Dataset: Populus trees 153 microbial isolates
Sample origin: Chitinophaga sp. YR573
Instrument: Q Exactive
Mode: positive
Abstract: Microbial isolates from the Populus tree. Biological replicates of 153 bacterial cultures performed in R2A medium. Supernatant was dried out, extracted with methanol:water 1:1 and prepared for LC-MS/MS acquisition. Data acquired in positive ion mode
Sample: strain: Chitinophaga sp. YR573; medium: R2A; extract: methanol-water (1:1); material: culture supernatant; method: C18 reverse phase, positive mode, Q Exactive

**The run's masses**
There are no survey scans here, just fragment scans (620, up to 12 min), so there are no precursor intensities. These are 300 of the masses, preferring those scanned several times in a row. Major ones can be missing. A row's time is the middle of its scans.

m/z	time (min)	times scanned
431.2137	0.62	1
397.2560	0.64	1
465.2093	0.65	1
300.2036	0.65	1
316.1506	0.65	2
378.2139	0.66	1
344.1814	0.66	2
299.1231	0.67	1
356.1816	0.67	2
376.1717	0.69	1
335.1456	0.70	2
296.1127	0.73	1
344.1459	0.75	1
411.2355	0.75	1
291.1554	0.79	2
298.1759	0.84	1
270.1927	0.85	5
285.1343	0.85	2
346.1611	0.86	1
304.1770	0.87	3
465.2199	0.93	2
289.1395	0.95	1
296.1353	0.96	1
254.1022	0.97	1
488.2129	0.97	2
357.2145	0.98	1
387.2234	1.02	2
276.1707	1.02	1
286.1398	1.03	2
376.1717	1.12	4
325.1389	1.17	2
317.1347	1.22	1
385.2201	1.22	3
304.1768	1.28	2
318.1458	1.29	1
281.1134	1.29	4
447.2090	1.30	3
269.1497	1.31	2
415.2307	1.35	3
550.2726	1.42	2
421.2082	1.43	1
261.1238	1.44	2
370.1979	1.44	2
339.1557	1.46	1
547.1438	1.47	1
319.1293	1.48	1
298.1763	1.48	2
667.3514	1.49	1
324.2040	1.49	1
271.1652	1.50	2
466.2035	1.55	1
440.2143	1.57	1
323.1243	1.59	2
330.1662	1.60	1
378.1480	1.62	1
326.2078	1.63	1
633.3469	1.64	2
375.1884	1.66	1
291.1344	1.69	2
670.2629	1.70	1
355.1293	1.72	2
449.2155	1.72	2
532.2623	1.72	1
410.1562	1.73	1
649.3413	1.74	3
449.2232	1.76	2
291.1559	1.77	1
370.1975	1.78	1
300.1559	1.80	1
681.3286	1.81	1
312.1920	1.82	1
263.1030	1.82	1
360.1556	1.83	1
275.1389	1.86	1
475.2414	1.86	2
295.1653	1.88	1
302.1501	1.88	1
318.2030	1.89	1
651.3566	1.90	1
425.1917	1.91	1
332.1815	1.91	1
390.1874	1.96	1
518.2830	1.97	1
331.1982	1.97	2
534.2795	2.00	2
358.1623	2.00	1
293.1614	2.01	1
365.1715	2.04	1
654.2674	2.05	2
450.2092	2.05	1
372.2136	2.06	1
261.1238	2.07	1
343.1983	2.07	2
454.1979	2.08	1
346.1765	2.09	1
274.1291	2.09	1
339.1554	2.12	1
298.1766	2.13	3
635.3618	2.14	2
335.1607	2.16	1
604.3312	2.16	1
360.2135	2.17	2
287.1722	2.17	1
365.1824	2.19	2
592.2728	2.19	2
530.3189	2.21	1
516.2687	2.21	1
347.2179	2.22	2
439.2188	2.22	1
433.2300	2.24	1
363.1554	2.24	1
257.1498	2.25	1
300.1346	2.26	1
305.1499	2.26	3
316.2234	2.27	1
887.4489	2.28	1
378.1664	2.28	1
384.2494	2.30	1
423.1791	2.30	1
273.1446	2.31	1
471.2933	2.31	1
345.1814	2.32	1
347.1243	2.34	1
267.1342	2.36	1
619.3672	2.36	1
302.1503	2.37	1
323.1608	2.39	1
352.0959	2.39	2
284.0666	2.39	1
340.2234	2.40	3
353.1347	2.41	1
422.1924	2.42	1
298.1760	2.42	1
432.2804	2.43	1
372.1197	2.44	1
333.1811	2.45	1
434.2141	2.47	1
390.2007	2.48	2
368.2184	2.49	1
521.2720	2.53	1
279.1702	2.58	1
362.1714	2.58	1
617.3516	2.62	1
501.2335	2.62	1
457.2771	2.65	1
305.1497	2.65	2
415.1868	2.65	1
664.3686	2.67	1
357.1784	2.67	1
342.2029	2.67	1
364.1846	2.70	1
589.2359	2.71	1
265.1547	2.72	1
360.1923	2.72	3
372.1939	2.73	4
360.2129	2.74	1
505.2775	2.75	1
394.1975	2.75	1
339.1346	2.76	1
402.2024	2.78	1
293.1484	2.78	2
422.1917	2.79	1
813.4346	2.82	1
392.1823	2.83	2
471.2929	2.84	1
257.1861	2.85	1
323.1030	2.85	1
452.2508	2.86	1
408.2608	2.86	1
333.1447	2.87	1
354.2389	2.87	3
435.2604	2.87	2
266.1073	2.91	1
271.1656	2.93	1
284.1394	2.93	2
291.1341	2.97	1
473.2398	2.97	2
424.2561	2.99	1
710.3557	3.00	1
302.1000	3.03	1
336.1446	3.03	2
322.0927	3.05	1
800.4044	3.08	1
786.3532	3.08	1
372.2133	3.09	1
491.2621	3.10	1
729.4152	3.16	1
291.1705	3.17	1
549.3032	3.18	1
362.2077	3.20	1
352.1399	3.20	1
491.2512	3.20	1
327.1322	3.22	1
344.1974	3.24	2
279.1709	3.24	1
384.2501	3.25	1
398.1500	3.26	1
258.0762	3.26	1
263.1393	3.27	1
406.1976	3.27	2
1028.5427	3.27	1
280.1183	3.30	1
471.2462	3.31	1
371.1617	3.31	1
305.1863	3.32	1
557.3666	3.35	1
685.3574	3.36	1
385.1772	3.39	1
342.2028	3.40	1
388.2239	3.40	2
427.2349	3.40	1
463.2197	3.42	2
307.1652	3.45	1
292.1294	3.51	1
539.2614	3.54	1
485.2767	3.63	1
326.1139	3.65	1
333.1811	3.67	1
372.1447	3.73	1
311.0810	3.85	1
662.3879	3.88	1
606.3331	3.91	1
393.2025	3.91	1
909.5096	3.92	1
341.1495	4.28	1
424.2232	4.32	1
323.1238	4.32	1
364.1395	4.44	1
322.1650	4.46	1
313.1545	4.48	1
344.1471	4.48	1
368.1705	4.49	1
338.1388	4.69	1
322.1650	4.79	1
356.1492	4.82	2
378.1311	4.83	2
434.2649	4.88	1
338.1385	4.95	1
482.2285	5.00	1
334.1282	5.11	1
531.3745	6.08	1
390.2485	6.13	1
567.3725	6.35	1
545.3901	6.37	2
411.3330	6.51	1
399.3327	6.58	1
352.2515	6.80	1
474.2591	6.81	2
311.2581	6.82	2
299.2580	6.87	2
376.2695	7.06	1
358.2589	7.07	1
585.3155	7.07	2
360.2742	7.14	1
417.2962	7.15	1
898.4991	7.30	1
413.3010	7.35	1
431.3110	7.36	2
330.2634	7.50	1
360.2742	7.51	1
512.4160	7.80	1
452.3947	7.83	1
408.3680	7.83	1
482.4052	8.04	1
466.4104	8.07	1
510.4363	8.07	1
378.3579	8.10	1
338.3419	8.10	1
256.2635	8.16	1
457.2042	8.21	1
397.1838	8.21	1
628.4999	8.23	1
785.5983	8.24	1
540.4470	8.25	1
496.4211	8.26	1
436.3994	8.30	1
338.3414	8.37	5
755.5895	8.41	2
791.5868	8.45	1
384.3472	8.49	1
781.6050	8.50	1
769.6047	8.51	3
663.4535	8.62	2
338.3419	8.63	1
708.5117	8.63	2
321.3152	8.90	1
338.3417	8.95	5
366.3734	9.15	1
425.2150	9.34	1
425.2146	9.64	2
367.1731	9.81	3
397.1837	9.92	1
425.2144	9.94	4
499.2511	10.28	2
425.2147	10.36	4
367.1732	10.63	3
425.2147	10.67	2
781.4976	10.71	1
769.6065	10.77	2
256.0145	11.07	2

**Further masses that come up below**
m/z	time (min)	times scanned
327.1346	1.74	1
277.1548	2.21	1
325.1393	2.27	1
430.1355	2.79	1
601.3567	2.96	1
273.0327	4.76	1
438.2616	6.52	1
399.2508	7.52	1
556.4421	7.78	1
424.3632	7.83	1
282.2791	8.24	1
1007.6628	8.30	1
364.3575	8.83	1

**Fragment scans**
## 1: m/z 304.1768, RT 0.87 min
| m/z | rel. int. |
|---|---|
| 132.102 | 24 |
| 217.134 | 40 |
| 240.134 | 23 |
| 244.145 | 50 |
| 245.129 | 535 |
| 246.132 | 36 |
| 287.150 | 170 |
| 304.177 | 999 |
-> [M+H]+ of C15H21N5O2; a weak lead is N=C(N)NCCCC1NC(=O)C(Cc2ccccc2)NC1=O or something close to it. Class: Carboxylic acids and derivatives.
Fragment ions:
  132.102 C6H14NO2+
  217.134 C13H17N2O+ loss of C2H5N3O
  244.145 C14H18N3O+ loss of CH4N2O
  245.129 C14H17N2O2+ loss of CH5N3
  287.150 C15H19N4O2+ loss of NH3
  304.177 precursor

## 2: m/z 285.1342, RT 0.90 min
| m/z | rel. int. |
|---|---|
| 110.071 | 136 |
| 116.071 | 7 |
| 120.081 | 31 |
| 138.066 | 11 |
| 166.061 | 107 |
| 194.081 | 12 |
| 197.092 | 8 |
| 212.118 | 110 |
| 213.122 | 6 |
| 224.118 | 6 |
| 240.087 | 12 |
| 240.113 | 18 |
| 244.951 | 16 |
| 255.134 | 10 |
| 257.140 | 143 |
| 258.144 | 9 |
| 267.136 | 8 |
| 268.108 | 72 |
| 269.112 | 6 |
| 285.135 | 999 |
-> [M+H]+ of C15H16N4O2; a weak lead is CYCLO(-HIS-PHE), O=C1NC(Cc2cnc[nH]2)C(=O)NC1Cc1ccccc1 or something close to it.
Fragment ions:
  110.071 C5H8N3+
  116.071 C5H10NO2+
  120.081 C8H10N+
  138.066 C6H8N3O+
  166.061 C7H8N3O2+
  212.118 C13H14N3+ loss of C2H3NO2
  224.118 C14H14N3+ loss of CH3NO2
  240.113 C14H14N3O+ loss of CH3NO
  257.140 C14H17N4O+ loss of CO
  268.108 C15H14N3O2+ loss of NH3
  285.135 precursor

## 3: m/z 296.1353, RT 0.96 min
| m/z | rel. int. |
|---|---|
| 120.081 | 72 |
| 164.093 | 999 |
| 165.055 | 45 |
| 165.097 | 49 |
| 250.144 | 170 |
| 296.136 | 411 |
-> [M+H]+ of C12H17N5O4; a weak lead is n6-ethyladenosine, CCNc1ncnc2c1ncn2C1OC(CO)C(O)C1O or something close to it.
Fragment ions:
  120.081 C8H10N+
  164.093 C7H10N5+
  165.055 C9H9O3+
  296.136 precursor

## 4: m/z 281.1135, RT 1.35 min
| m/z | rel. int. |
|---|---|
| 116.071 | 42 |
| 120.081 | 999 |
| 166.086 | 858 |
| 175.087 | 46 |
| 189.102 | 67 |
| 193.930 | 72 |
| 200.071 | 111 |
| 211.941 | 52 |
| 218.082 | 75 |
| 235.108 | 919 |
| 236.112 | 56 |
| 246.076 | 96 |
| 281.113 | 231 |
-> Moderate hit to Asp-Phe, NC(CC(=O)O)C(O)=NC(Cc1ccccc1)C(=O)O; C13H16N2O5 as [M+H]+. The formula is firmer than the structure.
Fragment ions:
  120.081 C8H10N+
  166.086 C9H12NO2+
  175.087 C10H11N2O+
  189.102 C11H13N2O+ loss of C2H4O4
  200.071 C12H10NO2+
  218.082 C12H12NO3+ loss of CH5NO2
  235.108 C12H15N2O3+ loss of CH2O2
  246.076 C13H12NO4+ loss of H2O + NH3
  281.113 precursor

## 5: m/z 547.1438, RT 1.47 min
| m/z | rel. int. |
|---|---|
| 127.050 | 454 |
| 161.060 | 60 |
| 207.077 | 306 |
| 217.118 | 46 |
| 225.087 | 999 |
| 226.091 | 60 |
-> [M+H]+ of C20H27N4O12P; a weak lead is Cc1cn(C2CC(O)C(COP(=O)(O)OC3CC(n4cc(C)c(=O)[nH]c4=O)OC3CO)O2)c(=O)[nH]c1=O or something close to it. Class: Pyrimidine nucleotides.
Candidates for C20H27N4O12P [M+H]+, with the chance of each:
  Cc1cn(C2CC(O)C(COP(=O)(O)OC3CC(n4cc(C)c(=O)[nH]c4=O)OC3CO)O2)c(=O)[nH]c1=O, p=40%
  Cc1cn(C2CC(OP(=O)(O)OC3CC(n4cc(C)c(=O)[nH]c4=O)OC3CO)C(CO)O2)c(=O)[nH]c1=O, p=27%
  Cc1cn(C2CC(OP(=O)(O)OCC3(CO)Cc4c(C)c(=O)[nH]c(=O)n4CO3)C(CO)O2)c(=O)[nH]c1=O, p=4%
  other, p=29%
Fragment ions:
  127.050 C5H7N2O2+
  207.077 C10H11N2O3+
  217.118 C9H17N2O4+
  225.087 C10H13N2O4+

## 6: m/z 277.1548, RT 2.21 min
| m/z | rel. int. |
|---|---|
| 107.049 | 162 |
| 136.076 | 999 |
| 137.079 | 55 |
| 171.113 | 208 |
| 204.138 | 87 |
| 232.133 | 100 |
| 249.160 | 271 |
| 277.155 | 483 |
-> Level 3: C15H20N2O3 | [M+H]+ | Cyclo(Tyr-Leu) or isomer | c1(CC2NC(=O)C(CC(C)C)NC2=O)ccc(O)cc1.
Fragment ions:
  107.049 C7H7O+
  136.076 C8H10NO+
  171.113 C8H15N2O2+
  232.133 C14H18NO2+ loss of CH3NO
  249.160 C14H21N2O2+ loss of CO
  277.155 precursor

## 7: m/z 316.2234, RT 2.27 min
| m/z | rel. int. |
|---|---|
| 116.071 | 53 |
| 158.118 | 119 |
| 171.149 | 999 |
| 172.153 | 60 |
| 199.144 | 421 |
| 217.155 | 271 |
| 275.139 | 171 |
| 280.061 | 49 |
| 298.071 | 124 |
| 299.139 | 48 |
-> [M+H]+ of C15H29N3O4; a weak lead is CC(C)C(N)C(=O)NC(C(=O)NC(C(=O)O)C(C)C)C(C)C or something close to it.
Fragment ions:
  116.071 C5H10NO2+
  158.118 C8H16NO2+
  171.149 C9H19N2O+
  199.144 C10H19N2O2+
  217.155 C10H21N2O3+ loss of C5H9NO

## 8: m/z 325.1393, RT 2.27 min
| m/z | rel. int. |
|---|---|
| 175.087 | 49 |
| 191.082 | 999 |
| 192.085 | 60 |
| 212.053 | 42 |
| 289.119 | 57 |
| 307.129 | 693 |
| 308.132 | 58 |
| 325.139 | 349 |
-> [M+H]+ of C15H20N2O6; best candidate, uncertain: Quinoxalinedione + 2Methyl +, Cc1cc2[nH]c(=O)c(=O)n(CC(O)C(O)C(O)CO)c2cc1C.
Candidates for C15H20N2O6 [M+H]+, with the chance of each:
  Quinoxalinedione + 2Methyl +, Cc1cc2[nH]c(=O)c(=O)n(CC(O)C(O)C(O)CO)c2cc1C, p=56%
  CC1NC(=O)c2ccccc2N(CC(O)C(O)C(O)CO)C1=O, p=4%
  Cc1cc2[nH]c(=O)c(=O)[nH]c2c(CC(O)C(O)C(O)CO)c1C, p=4%
  other, p=36%
Fragment ions:
  175.087 C10H11N2O+
  191.082 C10H11N2O2+
  289.119 C15H17N2O4+ loss of 2 H2O
  307.129 C15H19N2O5+ loss of H2O
  325.139 precursor

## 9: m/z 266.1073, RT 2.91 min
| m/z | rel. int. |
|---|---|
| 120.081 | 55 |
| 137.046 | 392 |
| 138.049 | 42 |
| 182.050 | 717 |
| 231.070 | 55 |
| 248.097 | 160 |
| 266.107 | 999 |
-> Likely CSc1nc(NCC=C(C)CO)c2[nH]cnc2n1 (C11H15N5OS, [M+H]+).
Candidates for C11H15N5OS [M+H]+, with the chance of each:
  CSc1nc(NCC=C(C)CO)c2[nH]cnc2n1, p=76%
  other, p=24%
Fragment ions:
  120.081 C8H10N+
  137.046 C5H5N4O+
  182.050 C6H8N5S+ (piece *Nc1nc(SC)nc2nc[nH]c12)
  231.070 C11H11N4S+ loss of H2O + NH3
  248.097 C11H14N5S+ loss of H2O
  266.107 precursor

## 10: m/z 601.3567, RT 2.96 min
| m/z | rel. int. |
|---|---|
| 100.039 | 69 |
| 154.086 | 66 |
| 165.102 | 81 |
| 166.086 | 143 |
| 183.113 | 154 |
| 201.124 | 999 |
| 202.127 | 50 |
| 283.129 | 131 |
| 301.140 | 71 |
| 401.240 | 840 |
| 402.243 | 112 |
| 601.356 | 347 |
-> Neutral formula C27H48N6O9 ([M+H]+); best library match deferrioxamine E, SMILES O=C1CCC(=O)N(O)CCCCCNC(=O)CCC(=O)N(O)CCCCCNC(=O)CCC(=O)N(O)CCCCCN1.
Fragment ions:
  100.039 C4H6NO2+
  154.086 C8H12NO2+
  165.102 C9H13N2O+
  166.086 C9H12NO2+
  183.113 C9H15N2O2+
  201.124 C9H17N2O3+
  283.129 C13H19N2O5+
  301.140 C13H21N2O6+
  401.240 C18H33N4O6+
  601.356 precursor

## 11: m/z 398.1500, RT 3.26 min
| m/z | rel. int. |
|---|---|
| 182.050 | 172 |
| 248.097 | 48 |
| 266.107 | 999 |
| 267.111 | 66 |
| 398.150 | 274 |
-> Likely 2-Methylthioribosyl-trans-zeatin, CSc1nc(NCC=C(C)CO)c2ncn(C3OC(CO)C(O)C3O)c2n1 (C16H23N5O5S, [M+H]+).
Candidates for C16H23N5O5S [M+H]+, with the chance of each:
  2-Methylthioribosyl-trans-zeatin, CSc1nc(NCC=C(C)CO)c2ncn(C3OC(CO)C(O)C3O)c2n1, p=71%
  other, p=29%
Fragment ions:
  182.050 C6H8N5S+
  248.097 C11H14N5S+
  266.107 C11H16N5OS+ (piece *n1cnc2c(NCC=C(C)CO)nc(SC)nc21)
  398.150 precursor

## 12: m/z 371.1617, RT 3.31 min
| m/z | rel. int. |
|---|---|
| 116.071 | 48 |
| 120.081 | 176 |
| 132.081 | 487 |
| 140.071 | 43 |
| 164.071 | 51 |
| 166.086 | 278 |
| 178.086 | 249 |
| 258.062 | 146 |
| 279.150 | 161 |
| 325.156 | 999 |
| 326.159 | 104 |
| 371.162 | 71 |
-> [M+H]+ of C20H22N2O5; a weak lead is O=C(CNC(Cc1ccccc1)C(=O)O)NC(Cc1ccccc1)C(=O)O or something close to it.
Fragment ions:
  116.071 C5H10NO2+
  120.081 C8H10N+
  132.081 C9H10N+
  140.071 C7H10NO2+
  164.071 C9H10NO2+
  166.086 C9H12NO2+
  178.086 C10H12NO2+
  279.150 C18H19N2O+ loss of C2H4O4
  325.156 C19H21N2O3+ loss of CH2O2
  371.162 precursor

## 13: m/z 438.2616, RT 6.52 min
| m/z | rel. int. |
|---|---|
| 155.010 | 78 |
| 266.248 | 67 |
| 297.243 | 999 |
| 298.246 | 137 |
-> Fragments are those of a lysophosphatidylethanolamine. Mass fits LPE 15:1, C20H40NO7P, as [M+H]+. The chain is known only by its carbons and double bonds.
Fragment ions:
  155.010 C3H8O5P+
  266.248 C17H32NO+
  297.243 C18H33O3+

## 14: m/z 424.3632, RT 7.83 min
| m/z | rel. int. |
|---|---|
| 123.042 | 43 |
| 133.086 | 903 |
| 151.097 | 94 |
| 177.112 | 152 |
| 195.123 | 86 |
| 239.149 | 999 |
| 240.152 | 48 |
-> [M+NH4]+ of C22H46O6; probably Laureth-5, CCCCCCCCCCCCOCCOCCOCCOCCOCCO or a near isomer.
Candidates for C22H46O6 [M+NH4]+, with the chance of each:
  Laureth-5, CCCCCCCCCCCCOCCOCCOCCOCCOCCO, p=44%
  CCCCCCCCCCC(C)OCCOCCOCCOCCOCCO, p=17%
  CCCCCCCCCC(CC)OCCOCCOCCOCCOCCO, p=4%
  CCCCCCCC(CCCC)OCCOCCOCCOCCOCCO, p=3%
  other, p=32%
Fragment ions:
  151.097 C6H15O4+
  195.123 C8H19O5+
  239.149 C10H23O6+

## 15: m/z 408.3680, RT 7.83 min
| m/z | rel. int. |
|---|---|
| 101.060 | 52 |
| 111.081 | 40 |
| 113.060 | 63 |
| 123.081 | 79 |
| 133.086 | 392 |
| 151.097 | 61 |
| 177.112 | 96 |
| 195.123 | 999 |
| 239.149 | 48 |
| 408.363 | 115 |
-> [M+NH4]+ of C22H46O5; a weak lead is 2-[2-[2-(2-tetradecoxyethoxy)ethoxy]ethoxy]ethanol, CCCCCCCCCCCCCCOCCOCCOCCOCCO or something close to it.
Fragment ions:
  101.060 C5H9O2+
  111.081 C7H11O+
  113.060 C6H9O2+
  123.081 C8H11O+
  151.097 C6H15O4+
  195.123 C8H19O5+

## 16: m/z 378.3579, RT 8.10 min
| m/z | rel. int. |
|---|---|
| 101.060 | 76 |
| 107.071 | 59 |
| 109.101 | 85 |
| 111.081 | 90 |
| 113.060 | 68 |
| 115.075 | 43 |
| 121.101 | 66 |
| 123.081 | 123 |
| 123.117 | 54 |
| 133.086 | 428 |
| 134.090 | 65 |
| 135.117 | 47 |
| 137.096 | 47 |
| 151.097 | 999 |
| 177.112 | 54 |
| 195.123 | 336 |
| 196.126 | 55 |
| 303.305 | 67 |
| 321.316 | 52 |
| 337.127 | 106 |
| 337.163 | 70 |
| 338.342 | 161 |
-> [M+NH4]+ of C21H44O4; a weak lead is 2-[2-(2-pentadecoxyethoxy)ethoxy]ethanol, CCCCCCCCCCCCCCCOCCOCCOCCO or something close to it.
Fragment ions:
  101.060 C5H9O2+
  107.071 C4H11O3+
  109.101 C8H13+
  111.081 C7H11O+
  113.060 C6H9O2+
  115.075 C6H11O2+
  121.101 C9H13+
  123.081 C8H11O+
  123.117 C9H15+
  135.117 C10H15+
  137.096 C9H13O+
  151.097 C6H15O4+

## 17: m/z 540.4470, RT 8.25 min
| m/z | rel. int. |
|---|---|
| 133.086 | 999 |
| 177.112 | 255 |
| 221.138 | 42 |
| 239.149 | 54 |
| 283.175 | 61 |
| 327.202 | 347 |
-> [M+NH4]+ of C28H58O8; a weak lead is CCCCCCCCCCCCCCOCCOCCOCCOCCOCCOCCOCCO or something close to it.
Fragment ions:
  239.149 C10H23O6+
  283.175 C12H27O7+
  327.202 C14H31O8+

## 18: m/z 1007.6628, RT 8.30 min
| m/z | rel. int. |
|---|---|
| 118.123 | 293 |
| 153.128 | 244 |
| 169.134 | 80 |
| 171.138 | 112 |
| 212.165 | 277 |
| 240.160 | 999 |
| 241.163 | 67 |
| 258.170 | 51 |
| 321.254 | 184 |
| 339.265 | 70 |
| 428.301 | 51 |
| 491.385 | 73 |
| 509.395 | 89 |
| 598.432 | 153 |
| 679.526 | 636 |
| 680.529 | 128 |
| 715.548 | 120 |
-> [M+H]+ of C51H94N2O17; a weak lead is CCCCCCCC(CC(=O)NC(CO)C(=O)NC(CO)CC(C)C)OC(=O)CC(CCCCCCC)OC(=O)CC(CCCCCCC)OC1OC(C)C(O)C(OC2OC(C)C(O)C(O)C2O)C1O or something close to it. Class: Fatty Acyls.
Candidates for C51H94N2O17 [M+H]+, with the chance of each:
  CCCCCCCC(CC(=O)NC(CO)C(=O)NC(CO)CC(C)C)OC(=O)CC(CCCCCCC)OC(=O)CC(CCCCCCC)OC1OC(C)C(O)C(OC2OC(C)C(O)C(O)C2O)C1O, p=19%
  other, p=81%
Fragment ions:
  118.123 C6H16NO+
  153.128 C10H17O+
  169.134 C9H17N2O+
  171.138 C10H19O2+
  212.165 C12H22NO2+
  240.160 C13H22NO3+
  258.170 C13H24NO4+
  321.254 C19H33N2O2+
  339.265 C19H35N2O3+
  428.301 C23H42NO6+
  491.385 C29H51N2O4+
  509.395 C29H53N2O5+
  598.432 C33H60NO8+
  679.526 C39H71N2O7+
  715.548 C39H75N2O9+

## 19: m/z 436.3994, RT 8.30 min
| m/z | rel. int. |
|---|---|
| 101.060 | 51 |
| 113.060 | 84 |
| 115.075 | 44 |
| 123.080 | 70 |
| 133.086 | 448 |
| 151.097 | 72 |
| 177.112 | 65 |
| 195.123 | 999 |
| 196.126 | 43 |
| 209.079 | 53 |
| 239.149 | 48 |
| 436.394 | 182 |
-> [M+NH4]+ of C24H50O5; a weak lead is 2-[2-[2-(2-hexadecoxyethoxy)ethoxy]ethoxy]ethanol, CCCCCCCCCCCCCCCCOCCOCCOCCOCCO or something close to it.
Fragment ions:
  101.060 C5H9O2+
  113.060 C6H9O2+
  115.075 C6H11O2+
  123.080 C8H11O+
  151.097 C6H15O4+
  195.123 C8H19O5+

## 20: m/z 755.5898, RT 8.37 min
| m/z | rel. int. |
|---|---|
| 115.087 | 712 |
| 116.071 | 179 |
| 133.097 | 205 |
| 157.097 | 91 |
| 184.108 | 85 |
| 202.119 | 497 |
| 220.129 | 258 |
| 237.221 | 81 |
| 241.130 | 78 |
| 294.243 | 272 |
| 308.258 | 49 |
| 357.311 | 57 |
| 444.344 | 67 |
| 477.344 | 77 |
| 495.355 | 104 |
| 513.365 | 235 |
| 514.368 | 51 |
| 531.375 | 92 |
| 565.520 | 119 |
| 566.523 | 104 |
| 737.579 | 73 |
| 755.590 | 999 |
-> [M+H]+ of C41H78N4O8; a weak lead is CC(C)CCCCCCCCCCCC(=O)OC(CCCCCCCCCCC(C)C)CC(=O)NCC(=O)NC(CO)C(=O)NC(CCCN)C(=O)O or something close to it.
Candidates for C41H78N4O8 [M+H]+, with the chance of each:
  CC(C)CCCCCCCCCCCC(=O)OC(CCCCCCCCCCC(C)C)CC(=O)NCC(=O)NC(CO)C(=O)NC(CCCN)C(=O)O, p=10%
  other, p=90%
Fragment ions:
  115.087 C5H11N2O+
  116.071 C5H10NO2+
  133.097 C5H13N2O2+
  157.097 C7H13N2O2+
  184.108 C8H14N3O2+
  202.119 C8H16N3O3+
  220.129 C8H18N3O4+
  237.221 C16H29O+
  241.130 C10H17N4O3+
  294.243 C18H32NO2+
  308.258 C19H34NO2+
  357.311 C20H41N2O3+
  444.344 C23H46N3O5+
  477.344 C25H49O8+
  495.355 C26H47N4O5+
  513.365 C26H49N4O6+
  531.375 C26H51N4O7+
  565.520 C36H69O4+
  737.579 C41H77N4O7+ loss of H2O
  755.590 precursor

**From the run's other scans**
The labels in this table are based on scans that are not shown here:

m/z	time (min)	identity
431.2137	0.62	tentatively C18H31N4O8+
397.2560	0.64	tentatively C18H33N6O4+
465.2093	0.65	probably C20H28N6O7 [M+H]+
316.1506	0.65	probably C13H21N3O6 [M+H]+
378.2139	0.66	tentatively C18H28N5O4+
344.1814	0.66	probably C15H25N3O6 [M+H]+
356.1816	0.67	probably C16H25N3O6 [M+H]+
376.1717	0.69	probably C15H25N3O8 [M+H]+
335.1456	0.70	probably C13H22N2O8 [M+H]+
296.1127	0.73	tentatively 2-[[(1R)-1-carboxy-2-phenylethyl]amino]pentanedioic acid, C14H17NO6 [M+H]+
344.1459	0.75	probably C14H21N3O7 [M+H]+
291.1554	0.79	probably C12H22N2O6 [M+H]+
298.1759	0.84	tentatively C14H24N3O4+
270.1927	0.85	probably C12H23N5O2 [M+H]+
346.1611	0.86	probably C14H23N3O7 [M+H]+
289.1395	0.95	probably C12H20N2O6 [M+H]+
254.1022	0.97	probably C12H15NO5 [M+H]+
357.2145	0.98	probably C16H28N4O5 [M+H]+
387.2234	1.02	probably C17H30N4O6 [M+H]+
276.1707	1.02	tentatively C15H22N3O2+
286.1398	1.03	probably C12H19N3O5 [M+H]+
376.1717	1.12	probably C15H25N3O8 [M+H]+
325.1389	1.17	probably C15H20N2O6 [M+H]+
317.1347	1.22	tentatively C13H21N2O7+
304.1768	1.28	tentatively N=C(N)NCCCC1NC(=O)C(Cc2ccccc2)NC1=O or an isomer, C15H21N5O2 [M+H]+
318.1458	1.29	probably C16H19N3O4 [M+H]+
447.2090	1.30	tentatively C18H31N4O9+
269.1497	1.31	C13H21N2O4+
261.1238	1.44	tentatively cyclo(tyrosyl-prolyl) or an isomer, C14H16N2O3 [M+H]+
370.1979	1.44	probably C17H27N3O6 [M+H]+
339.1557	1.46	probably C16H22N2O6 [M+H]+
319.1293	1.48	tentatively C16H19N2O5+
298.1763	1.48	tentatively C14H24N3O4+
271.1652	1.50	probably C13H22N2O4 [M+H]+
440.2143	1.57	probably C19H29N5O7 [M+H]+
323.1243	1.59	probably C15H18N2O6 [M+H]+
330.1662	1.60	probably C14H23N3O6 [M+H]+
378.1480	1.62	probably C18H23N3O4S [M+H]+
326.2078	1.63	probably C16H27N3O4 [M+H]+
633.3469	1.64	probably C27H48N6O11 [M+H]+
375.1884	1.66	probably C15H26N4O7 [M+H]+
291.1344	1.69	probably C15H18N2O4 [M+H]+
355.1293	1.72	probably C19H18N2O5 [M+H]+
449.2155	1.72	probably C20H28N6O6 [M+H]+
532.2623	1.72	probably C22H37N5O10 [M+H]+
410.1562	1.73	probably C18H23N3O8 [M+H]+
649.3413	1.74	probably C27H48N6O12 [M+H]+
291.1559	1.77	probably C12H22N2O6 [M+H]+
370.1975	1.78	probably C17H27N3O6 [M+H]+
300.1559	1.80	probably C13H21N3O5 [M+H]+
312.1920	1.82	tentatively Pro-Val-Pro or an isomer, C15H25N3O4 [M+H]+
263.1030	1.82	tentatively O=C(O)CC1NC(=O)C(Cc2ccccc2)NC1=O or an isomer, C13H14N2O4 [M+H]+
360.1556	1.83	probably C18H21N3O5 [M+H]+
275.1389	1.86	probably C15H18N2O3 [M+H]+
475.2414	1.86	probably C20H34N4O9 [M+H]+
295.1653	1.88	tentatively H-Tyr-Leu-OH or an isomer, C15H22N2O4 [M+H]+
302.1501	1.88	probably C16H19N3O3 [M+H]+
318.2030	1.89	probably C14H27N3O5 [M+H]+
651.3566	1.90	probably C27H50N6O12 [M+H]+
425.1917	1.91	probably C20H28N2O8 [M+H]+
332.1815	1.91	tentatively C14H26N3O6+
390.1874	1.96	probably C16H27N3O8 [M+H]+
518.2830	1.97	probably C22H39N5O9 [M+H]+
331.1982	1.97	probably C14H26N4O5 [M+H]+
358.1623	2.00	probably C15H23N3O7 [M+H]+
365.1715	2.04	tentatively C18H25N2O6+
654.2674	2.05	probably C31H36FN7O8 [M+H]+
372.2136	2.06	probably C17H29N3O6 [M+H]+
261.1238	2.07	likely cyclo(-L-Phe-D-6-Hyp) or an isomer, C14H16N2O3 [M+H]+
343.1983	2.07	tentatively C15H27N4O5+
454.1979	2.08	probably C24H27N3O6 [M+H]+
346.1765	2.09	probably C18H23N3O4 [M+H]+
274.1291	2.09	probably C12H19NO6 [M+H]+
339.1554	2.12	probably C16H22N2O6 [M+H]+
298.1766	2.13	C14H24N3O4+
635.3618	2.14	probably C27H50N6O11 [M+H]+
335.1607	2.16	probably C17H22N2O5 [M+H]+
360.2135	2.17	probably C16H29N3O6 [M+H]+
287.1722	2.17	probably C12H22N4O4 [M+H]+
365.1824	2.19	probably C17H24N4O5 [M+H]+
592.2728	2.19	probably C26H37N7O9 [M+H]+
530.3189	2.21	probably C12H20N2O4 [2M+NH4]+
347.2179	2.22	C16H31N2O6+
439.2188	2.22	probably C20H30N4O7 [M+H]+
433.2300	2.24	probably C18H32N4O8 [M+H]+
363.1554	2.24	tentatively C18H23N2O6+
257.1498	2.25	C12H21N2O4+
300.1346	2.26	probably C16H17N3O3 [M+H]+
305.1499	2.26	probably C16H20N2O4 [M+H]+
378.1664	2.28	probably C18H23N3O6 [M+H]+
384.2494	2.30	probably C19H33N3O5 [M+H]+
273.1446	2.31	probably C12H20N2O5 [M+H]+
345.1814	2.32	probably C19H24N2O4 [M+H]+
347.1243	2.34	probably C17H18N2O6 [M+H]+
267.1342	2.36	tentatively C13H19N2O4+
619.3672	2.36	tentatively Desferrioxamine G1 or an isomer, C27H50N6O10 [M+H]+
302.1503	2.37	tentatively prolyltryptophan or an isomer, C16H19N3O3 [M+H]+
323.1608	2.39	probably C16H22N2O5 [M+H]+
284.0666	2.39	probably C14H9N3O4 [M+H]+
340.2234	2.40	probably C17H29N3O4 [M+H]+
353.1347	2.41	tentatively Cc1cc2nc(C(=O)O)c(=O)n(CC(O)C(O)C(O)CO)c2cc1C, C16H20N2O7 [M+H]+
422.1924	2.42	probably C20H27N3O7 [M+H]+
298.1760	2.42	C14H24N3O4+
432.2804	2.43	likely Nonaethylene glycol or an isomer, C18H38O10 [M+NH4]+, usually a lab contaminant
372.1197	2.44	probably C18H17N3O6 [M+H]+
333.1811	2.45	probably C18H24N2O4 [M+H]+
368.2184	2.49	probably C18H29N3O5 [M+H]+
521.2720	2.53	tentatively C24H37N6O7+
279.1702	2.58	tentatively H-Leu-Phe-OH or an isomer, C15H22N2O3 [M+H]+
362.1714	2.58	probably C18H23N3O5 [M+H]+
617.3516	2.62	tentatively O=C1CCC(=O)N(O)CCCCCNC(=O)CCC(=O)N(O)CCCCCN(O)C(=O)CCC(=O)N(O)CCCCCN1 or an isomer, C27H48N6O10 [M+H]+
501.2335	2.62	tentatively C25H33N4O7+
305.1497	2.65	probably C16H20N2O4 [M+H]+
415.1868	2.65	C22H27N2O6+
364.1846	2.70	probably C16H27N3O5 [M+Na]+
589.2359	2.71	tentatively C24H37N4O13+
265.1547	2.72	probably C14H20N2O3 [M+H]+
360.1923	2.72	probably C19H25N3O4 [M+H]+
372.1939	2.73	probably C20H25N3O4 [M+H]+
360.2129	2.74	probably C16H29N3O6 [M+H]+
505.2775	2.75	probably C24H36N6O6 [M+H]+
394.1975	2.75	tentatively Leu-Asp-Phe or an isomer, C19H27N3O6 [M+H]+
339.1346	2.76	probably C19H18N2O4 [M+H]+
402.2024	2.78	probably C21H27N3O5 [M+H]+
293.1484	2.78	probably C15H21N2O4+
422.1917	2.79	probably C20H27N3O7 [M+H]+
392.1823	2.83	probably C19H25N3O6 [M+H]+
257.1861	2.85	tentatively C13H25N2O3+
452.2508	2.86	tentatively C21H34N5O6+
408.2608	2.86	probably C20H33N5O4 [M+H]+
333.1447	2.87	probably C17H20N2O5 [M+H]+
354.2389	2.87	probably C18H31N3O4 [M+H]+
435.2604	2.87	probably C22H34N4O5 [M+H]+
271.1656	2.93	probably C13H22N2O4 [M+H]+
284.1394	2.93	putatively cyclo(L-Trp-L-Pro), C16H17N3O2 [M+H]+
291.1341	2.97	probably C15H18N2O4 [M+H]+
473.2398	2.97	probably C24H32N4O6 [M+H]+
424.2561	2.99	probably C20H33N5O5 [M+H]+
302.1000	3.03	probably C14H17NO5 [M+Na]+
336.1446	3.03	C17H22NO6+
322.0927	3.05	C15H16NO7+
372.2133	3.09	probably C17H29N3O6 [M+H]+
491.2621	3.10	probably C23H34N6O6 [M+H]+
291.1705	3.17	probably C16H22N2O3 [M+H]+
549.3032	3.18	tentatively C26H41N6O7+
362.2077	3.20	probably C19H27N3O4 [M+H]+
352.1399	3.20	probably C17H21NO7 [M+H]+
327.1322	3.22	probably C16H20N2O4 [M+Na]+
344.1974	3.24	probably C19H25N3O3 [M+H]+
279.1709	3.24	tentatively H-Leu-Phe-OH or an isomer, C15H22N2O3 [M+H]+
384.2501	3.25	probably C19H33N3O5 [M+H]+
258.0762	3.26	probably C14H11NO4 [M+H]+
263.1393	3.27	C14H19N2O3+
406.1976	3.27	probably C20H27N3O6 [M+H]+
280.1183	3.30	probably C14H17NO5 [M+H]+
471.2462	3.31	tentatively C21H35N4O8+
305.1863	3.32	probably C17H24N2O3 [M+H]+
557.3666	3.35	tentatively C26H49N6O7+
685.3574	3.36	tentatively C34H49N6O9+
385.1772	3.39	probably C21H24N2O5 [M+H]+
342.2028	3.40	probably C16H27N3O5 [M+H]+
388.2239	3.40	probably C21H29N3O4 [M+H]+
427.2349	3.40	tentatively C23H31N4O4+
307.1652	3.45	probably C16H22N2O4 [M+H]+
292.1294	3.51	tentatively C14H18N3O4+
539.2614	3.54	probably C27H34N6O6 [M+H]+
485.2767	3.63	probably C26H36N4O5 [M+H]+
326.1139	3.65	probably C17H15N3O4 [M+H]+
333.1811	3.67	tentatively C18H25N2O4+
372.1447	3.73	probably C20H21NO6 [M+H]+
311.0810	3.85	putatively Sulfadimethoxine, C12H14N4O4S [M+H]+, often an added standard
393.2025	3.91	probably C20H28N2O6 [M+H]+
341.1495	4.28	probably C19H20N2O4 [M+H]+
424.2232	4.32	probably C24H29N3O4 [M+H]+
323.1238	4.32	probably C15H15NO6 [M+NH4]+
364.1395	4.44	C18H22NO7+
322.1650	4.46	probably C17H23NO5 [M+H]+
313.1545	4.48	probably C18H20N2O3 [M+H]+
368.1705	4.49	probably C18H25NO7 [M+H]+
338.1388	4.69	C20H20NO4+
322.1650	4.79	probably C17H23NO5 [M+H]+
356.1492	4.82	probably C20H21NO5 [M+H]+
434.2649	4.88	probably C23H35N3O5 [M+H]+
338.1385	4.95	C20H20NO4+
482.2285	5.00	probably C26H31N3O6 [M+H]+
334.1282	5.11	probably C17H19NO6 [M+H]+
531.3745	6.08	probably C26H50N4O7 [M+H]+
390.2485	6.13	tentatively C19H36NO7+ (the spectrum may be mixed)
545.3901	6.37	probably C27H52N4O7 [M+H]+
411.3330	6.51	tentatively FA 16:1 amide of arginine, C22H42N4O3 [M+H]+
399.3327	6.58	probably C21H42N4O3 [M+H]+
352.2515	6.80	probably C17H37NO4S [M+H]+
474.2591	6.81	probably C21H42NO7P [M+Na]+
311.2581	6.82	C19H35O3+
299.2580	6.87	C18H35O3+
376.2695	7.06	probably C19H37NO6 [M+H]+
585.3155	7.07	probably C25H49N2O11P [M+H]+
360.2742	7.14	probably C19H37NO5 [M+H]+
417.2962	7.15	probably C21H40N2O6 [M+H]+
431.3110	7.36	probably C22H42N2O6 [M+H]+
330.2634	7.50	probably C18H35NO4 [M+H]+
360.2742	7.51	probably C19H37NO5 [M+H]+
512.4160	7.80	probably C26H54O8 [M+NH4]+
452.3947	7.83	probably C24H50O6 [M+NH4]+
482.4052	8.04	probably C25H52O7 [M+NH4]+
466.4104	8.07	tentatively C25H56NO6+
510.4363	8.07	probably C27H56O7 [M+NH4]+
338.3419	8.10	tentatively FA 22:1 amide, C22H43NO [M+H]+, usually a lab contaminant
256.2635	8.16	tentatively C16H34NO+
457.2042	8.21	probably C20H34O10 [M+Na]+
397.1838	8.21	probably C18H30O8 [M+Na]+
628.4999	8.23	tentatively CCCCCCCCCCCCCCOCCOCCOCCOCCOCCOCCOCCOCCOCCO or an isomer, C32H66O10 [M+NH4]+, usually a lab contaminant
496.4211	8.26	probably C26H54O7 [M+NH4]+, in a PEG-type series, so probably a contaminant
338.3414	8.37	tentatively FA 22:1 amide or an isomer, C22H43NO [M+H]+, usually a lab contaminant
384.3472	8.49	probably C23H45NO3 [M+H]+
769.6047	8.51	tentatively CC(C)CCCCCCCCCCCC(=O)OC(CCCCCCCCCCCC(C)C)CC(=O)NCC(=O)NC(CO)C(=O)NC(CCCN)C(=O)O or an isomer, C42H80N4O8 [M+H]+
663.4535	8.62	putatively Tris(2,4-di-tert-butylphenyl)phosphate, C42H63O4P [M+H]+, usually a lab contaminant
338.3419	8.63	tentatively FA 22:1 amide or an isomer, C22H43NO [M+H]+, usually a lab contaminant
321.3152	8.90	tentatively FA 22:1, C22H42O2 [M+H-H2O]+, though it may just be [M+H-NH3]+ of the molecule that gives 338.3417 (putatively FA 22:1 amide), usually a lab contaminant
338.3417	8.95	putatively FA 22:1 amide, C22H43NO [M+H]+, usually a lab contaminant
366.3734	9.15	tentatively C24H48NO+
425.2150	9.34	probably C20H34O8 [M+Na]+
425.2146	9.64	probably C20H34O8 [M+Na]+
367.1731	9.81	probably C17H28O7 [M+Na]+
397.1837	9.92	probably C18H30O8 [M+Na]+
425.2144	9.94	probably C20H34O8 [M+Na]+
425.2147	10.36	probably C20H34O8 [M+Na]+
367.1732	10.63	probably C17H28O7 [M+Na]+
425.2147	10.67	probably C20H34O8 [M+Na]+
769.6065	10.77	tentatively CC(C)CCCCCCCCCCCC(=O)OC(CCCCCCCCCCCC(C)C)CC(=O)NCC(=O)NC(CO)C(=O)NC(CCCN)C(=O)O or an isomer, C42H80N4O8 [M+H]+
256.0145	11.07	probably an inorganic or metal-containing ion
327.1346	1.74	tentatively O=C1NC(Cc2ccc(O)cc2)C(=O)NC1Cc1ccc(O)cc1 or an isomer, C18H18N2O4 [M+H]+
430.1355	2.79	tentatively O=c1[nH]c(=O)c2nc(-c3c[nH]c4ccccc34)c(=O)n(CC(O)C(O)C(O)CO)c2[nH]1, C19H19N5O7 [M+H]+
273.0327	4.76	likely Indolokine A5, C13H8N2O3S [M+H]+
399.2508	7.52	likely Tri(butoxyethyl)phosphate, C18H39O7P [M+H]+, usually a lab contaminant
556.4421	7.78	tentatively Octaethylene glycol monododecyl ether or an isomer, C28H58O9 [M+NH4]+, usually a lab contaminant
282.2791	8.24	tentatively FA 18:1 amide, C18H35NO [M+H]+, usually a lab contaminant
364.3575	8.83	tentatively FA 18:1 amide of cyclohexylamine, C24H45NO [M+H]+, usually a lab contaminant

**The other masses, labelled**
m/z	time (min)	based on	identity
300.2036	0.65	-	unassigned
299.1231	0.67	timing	probably [M+H-NH3]+ of the molecule that gives 316.1506 (C13H21N3O6)
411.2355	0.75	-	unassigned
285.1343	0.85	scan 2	tentatively CYCLO(-HIS-PHE) or an isomer, C15H16N4O2 [M+H]+
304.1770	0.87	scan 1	tentatively N=C(N)NCCCC1NC(=O)C(Cc2ccccc2)NC1=O or an isomer, C15H21N5O2 [M+H]+
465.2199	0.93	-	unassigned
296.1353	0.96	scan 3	tentatively n6-ethyladenosine or an isomer, C12H17N5O4 [M+H]+
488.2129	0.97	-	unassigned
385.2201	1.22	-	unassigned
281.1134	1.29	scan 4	tentatively Asp-Phe or an isomer, C13H16N2O5 [M+H]+
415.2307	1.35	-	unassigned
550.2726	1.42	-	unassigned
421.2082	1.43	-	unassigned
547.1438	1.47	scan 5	tentatively Cc1cn(C2CC(O)C(COP(=O)(O)OC3CC(n4cc(C)c(=O)[nH]c4=O)OC3CO)O2)c(=O)[nH]c1=O or an isomer, C20H27N4O12P [M+H]+
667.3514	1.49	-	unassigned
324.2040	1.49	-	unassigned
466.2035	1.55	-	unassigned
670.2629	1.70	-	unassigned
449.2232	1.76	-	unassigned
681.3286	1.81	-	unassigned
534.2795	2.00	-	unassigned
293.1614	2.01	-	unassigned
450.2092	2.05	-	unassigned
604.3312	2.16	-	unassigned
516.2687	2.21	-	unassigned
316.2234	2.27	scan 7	tentatively CC(C)C(N)C(=O)NC(C(=O)NC(C(=O)O)C(C)C)C(C)C or an isomer, C15H29N3O4 [M+H]+
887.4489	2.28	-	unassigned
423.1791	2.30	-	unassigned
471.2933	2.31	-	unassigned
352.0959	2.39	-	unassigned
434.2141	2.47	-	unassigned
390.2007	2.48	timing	probably [M+Na]+ of the molecule that gives 368.2184 (C18H29N3O5)
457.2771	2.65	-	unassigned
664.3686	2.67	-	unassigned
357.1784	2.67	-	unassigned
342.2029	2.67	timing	probably [M+H]+ of the molecule that gives 364.1846 (C16H27N3O5)
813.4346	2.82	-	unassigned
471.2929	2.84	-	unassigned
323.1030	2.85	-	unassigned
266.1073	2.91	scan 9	likely CSc1nc(NCC=C(C)CO)c2[nH]cnc2n1, C11H15N5OS [M+H]+
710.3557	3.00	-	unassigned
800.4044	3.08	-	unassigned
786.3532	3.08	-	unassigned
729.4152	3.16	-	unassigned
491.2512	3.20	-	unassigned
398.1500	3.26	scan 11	likely 2-Methylthioribosyl-trans-zeatin, C16H23N5O5S [M+H]+
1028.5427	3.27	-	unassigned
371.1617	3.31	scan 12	tentatively O=C(CNC(Cc1ccccc1)C(=O)O)NC(Cc1ccccc1)C(=O)O or an isomer, C20H22N2O5 [M+H]+
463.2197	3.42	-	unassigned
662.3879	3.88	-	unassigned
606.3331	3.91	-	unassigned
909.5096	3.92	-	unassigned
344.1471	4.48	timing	probably [M+Na]+ of the molecule that gives 322.1650 (C17H23NO5)
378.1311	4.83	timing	probably [M+Na]+ of the molecule that gives 356.1492 (C20H21NO5)
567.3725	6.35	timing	probably [M+Na]+ of the molecule that gives 545.3901 (C27H52N4O7)
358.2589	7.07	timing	probably [M+H-H2O]+ of the molecule that gives 376.2695 (C19H37NO6)
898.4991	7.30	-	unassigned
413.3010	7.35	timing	probably [M+H-H2O]+ of the molecule that gives 431.3110 (C22H42N2O6)
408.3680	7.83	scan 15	tentatively 2-[2-[2-(2-tetradecoxyethoxy)ethoxy]ethoxy]ethanol or an isomer, C22H46O5 [M+NH4]+, usually a lab contaminant
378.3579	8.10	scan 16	tentatively 2-[2-(2-pentadecoxyethoxy)ethoxy]ethanol or an isomer, C21H44O4 [M+NH4]+, usually a lab contaminant
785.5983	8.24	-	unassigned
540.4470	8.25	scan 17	tentatively CCCCCCCCCCCCCCOCCOCCOCCOCCOCCOCCOCCO or an isomer, C28H58O8 [M+NH4]+, usually a lab contaminant
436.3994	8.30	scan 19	tentatively 2-[2-[2-(2-hexadecoxyethoxy)ethoxy]ethoxy]ethanol or an isomer, C24H50O5 [M+NH4]+, usually a lab contaminant
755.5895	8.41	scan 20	tentatively CC(C)CCCCCCCCCCCC(=O)OC(CCCCCCCCCCC(C)C)CC(=O)NCC(=O)NC(CO)C(=O)NC(CCCN)C(=O)O or an isomer, C41H78N4O8 [M+H]+
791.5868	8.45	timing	probably [M+Na]+ of the molecule that gives 769.6047 (C42H80N4O8)
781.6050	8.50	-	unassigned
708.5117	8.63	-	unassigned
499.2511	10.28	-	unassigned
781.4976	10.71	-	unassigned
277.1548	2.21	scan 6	tentatively Cyclo(Tyr-Leu) or an isomer, C15H20N2O3 [M+H]+
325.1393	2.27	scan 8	tentatively Quinoxalinedione + 2Methyl +, C15H20N2O6 [M+H]+
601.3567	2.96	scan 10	putatively deferrioxamine E, C27H48N6O9 [M+H]+
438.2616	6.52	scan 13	LPE 15:1, C20H40NO7P [M+H]+
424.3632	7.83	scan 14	likely Laureth-5 or an isomer, C22H46O6 [M+NH4]+, usually a lab contaminant
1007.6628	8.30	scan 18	tentatively CCCCCCCC(CC(=O)NC(CO)C(=O)NC(CO)CC(C)C)OC(=O)CC(CCCCCCC)OC(=O)CC(CCCCCCC)OC1OC(C)C(O)C(OC2OC(C)C(O)C(O)C2O)C1O or an isomer, C51H94N2O17 [M+H]+

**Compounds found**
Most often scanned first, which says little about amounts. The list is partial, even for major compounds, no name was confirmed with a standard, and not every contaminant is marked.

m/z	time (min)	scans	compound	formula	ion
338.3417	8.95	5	putatively FA 22:1 amide, usually a lab contaminant	C22H43NO	[M+H]+
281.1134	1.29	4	tentatively Asp-Phe or an isomer	C13H16N2O5	[M+H]+
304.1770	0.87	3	tentatively N=C(N)NCCCC1NC(=O)C(Cc2ccccc2)NC1=O or an isomer	C15H21N5O2	[M+H]+
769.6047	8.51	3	tentatively CC(C)CCCCCCCCCCCC(=O)OC(CCCCCCCCCCCC(C)C)CC(=O)NCC(=O)NC(CO)C(=O)NC(CCCN)C(=O)O or an isomer	C42H80N4O8	[M+H]+
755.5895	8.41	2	tentatively CC(C)CCCCCCCCCCCC(=O)OC(CCCCCCCCCCC(C)C)CC(=O)NCC(=O)NC(CO)C(=O)NC(CCCN)C(=O)O or an isomer	C41H78N4O8	[M+H]+
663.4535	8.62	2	putatively Tris(2,4-di-tert-butylphenyl)phosphate, usually a lab contaminant	C42H63O4P	[M+H]+
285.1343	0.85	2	tentatively CYCLO(-HIS-PHE) or an isomer	C15H16N4O2	[M+H]+
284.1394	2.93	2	putatively cyclo(L-Trp-L-Pro)	C16H17N3O2	[M+H]+
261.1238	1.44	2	tentatively cyclo(tyrosyl-prolyl) or an isomer	C14H16N2O3	[M+H]+
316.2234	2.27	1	tentatively CC(C)C(N)C(=O)NC(C(=O)NC(C(=O)O)C(C)C)C(C)C or an isomer	C15H29N3O4	[M+H]+
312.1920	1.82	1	tentatively Pro-Val-Pro or an isomer	C15H25N3O4	[M+H]+
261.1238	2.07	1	likely cyclo(-L-Phe-D-6-Hyp) or an isomer	C14H16N2O3	[M+H]+
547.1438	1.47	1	tentatively Cc1cn(C2CC(O)C(COP(=O)(O)OC3CC(n4cc(C)c(=O)[nH]c4=O)OC3CO)O2)c(=O)[nH]c1=O or an isomer	C20H27N4O12P	[M+H]+
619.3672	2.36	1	tentatively Desferrioxamine G1 or an isomer	C27H50N6O10	[M+H]+
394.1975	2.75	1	tentatively Leu-Asp-Phe or an isomer	C19H27N3O6	[M+H]+
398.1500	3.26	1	likely 2-Methylthioribosyl-trans-zeatin	C16H23N5O5S	[M+H]+
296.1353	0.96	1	tentatively n6-ethyladenosine or an isomer	C12H17N5O4	[M+H]+
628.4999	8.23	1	tentatively CCCCCCCCCCCCCCOCCOCCOCCOCCOCCOCCOCCOCCOCCO or an isomer, usually a lab contaminant	C32H66O10	[M+NH4]+
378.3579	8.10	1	tentatively 2-[2-(2-pentadecoxyethoxy)ethoxy]ethanol or an isomer, usually a lab contaminant	C21H44O4	[M+NH4]+
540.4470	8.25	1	tentatively CCCCCCCCCCCCCCOCCOCCOCCOCCOCCOCCOCCO or an isomer, usually a lab contaminant	C28H58O8	[M+NH4]+
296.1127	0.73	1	tentatively 2-[[(1R)-1-carboxy-2-phenylethyl]amino]pentanedioic acid	C14H17NO6	[M+H]+
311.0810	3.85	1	putatively Sulfadimethoxine, often an added standard	C12H14N4O4S	[M+H]+
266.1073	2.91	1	likely CSc1nc(NCC=C(C)CO)c2[nH]cnc2n1	C11H15N5OS	[M+H]+
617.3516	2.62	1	tentatively O=C1CCC(=O)N(O)CCCCCNC(=O)CCC(=O)N(O)CCCCCN(O)C(=O)CCC(=O)N(O)CCCCCN1 or an isomer	C27H48N6O10	[M+H]+
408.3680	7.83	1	tentatively 2-[2-[2-(2-tetradecoxyethoxy)ethoxy]ethoxy]ethanol or an isomer, usually a lab contaminant	C22H46O5	[M+NH4]+
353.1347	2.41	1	tentatively Cc1cc2nc(C(=O)O)c(=O)n(CC(O)C(O)C(O)CO)c2cc1C	C16H20N2O7	[M+H]+
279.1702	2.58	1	tentatively H-Leu-Phe-OH or an isomer	C15H22N2O3	[M+H]+
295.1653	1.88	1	tentatively H-Tyr-Leu-OH or an isomer	C15H22N2O4	[M+H]+
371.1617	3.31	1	tentatively O=C(CNC(Cc1ccccc1)C(=O)O)NC(Cc1ccccc1)C(=O)O or an isomer	C20H22N2O5	[M+H]+
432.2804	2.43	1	likely Nonaethylene glycol or an isomer, usually a lab contaminant	C18H38O10	[M+NH4]+
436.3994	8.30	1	tentatively 2-[2-[2-(2-hexadecoxyethoxy)ethoxy]ethoxy]ethanol or an isomer, usually a lab contaminant	C24H50O5	[M+NH4]+
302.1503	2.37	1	tentatively prolyltryptophan or an isomer	C16H19N3O3	[M+H]+
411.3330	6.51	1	tentatively FA 16:1 amide of arginine	C22H42N4O3	[M+H]+
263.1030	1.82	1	tentatively O=C(O)CC1NC(=O)C(Cc2ccccc2)NC1=O or an isomer	C13H14N2O4	[M+H]+
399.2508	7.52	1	likely Tri(butoxyethyl)phosphate, usually a lab contaminant	C18H39O7P	[M+H]+
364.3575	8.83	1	tentatively FA 18:1 amide of cyclohexylamine, usually a lab contaminant	C24H45NO	[M+H]+
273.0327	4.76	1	likely Indolokine A5	C13H8N2O3S	[M+H]+
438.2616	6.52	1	LPE 15:1	C20H40NO7P	[M+H]+
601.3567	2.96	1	putatively deferrioxamine E	C27H48N6O9	[M+H]+
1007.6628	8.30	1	tentatively CCCCCCCC(CC(=O)NC(CO)C(=O)NC(CO)CC(C)C)OC(=O)CC(CCCCCCC)OC(=O)CC(CCCCCCC)OC1OC(C)C(O)C(OC2OC(C)C(O)C(O)C2O)C1O or an isomer	C51H94N2O17	[M+H]+
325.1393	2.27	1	tentatively Quinoxalinedione + 2Methyl +	C15H20N2O6	[M+H]+
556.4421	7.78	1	tentatively Octaethylene glycol monododecyl ether or an isomer, usually a lab contaminant	C28H58O9	[M+NH4]+
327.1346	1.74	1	tentatively O=C1NC(Cc2ccc(O)cc2)C(=O)NC1Cc1ccc(O)cc1 or an isomer	C18H18N2O4	[M+H]+
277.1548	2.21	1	tentatively Cyclo(Tyr-Leu) or an isomer	C15H20N2O3	[M+H]+
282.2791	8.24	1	tentatively FA 18:1 amide, usually a lab contaminant	C18H35NO	[M+H]+
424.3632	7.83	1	likely Laureth-5 or an isomer, usually a lab contaminant	C22H46O6	[M+NH4]+
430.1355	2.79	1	tentatively O=c1[nH]c(=O)c2nc(-c3c[nH]c4ccccc34)c(=O)n(CC(O)C(O)C(O)CO)c2[nH]1	C19H19N5O7	[M+H]+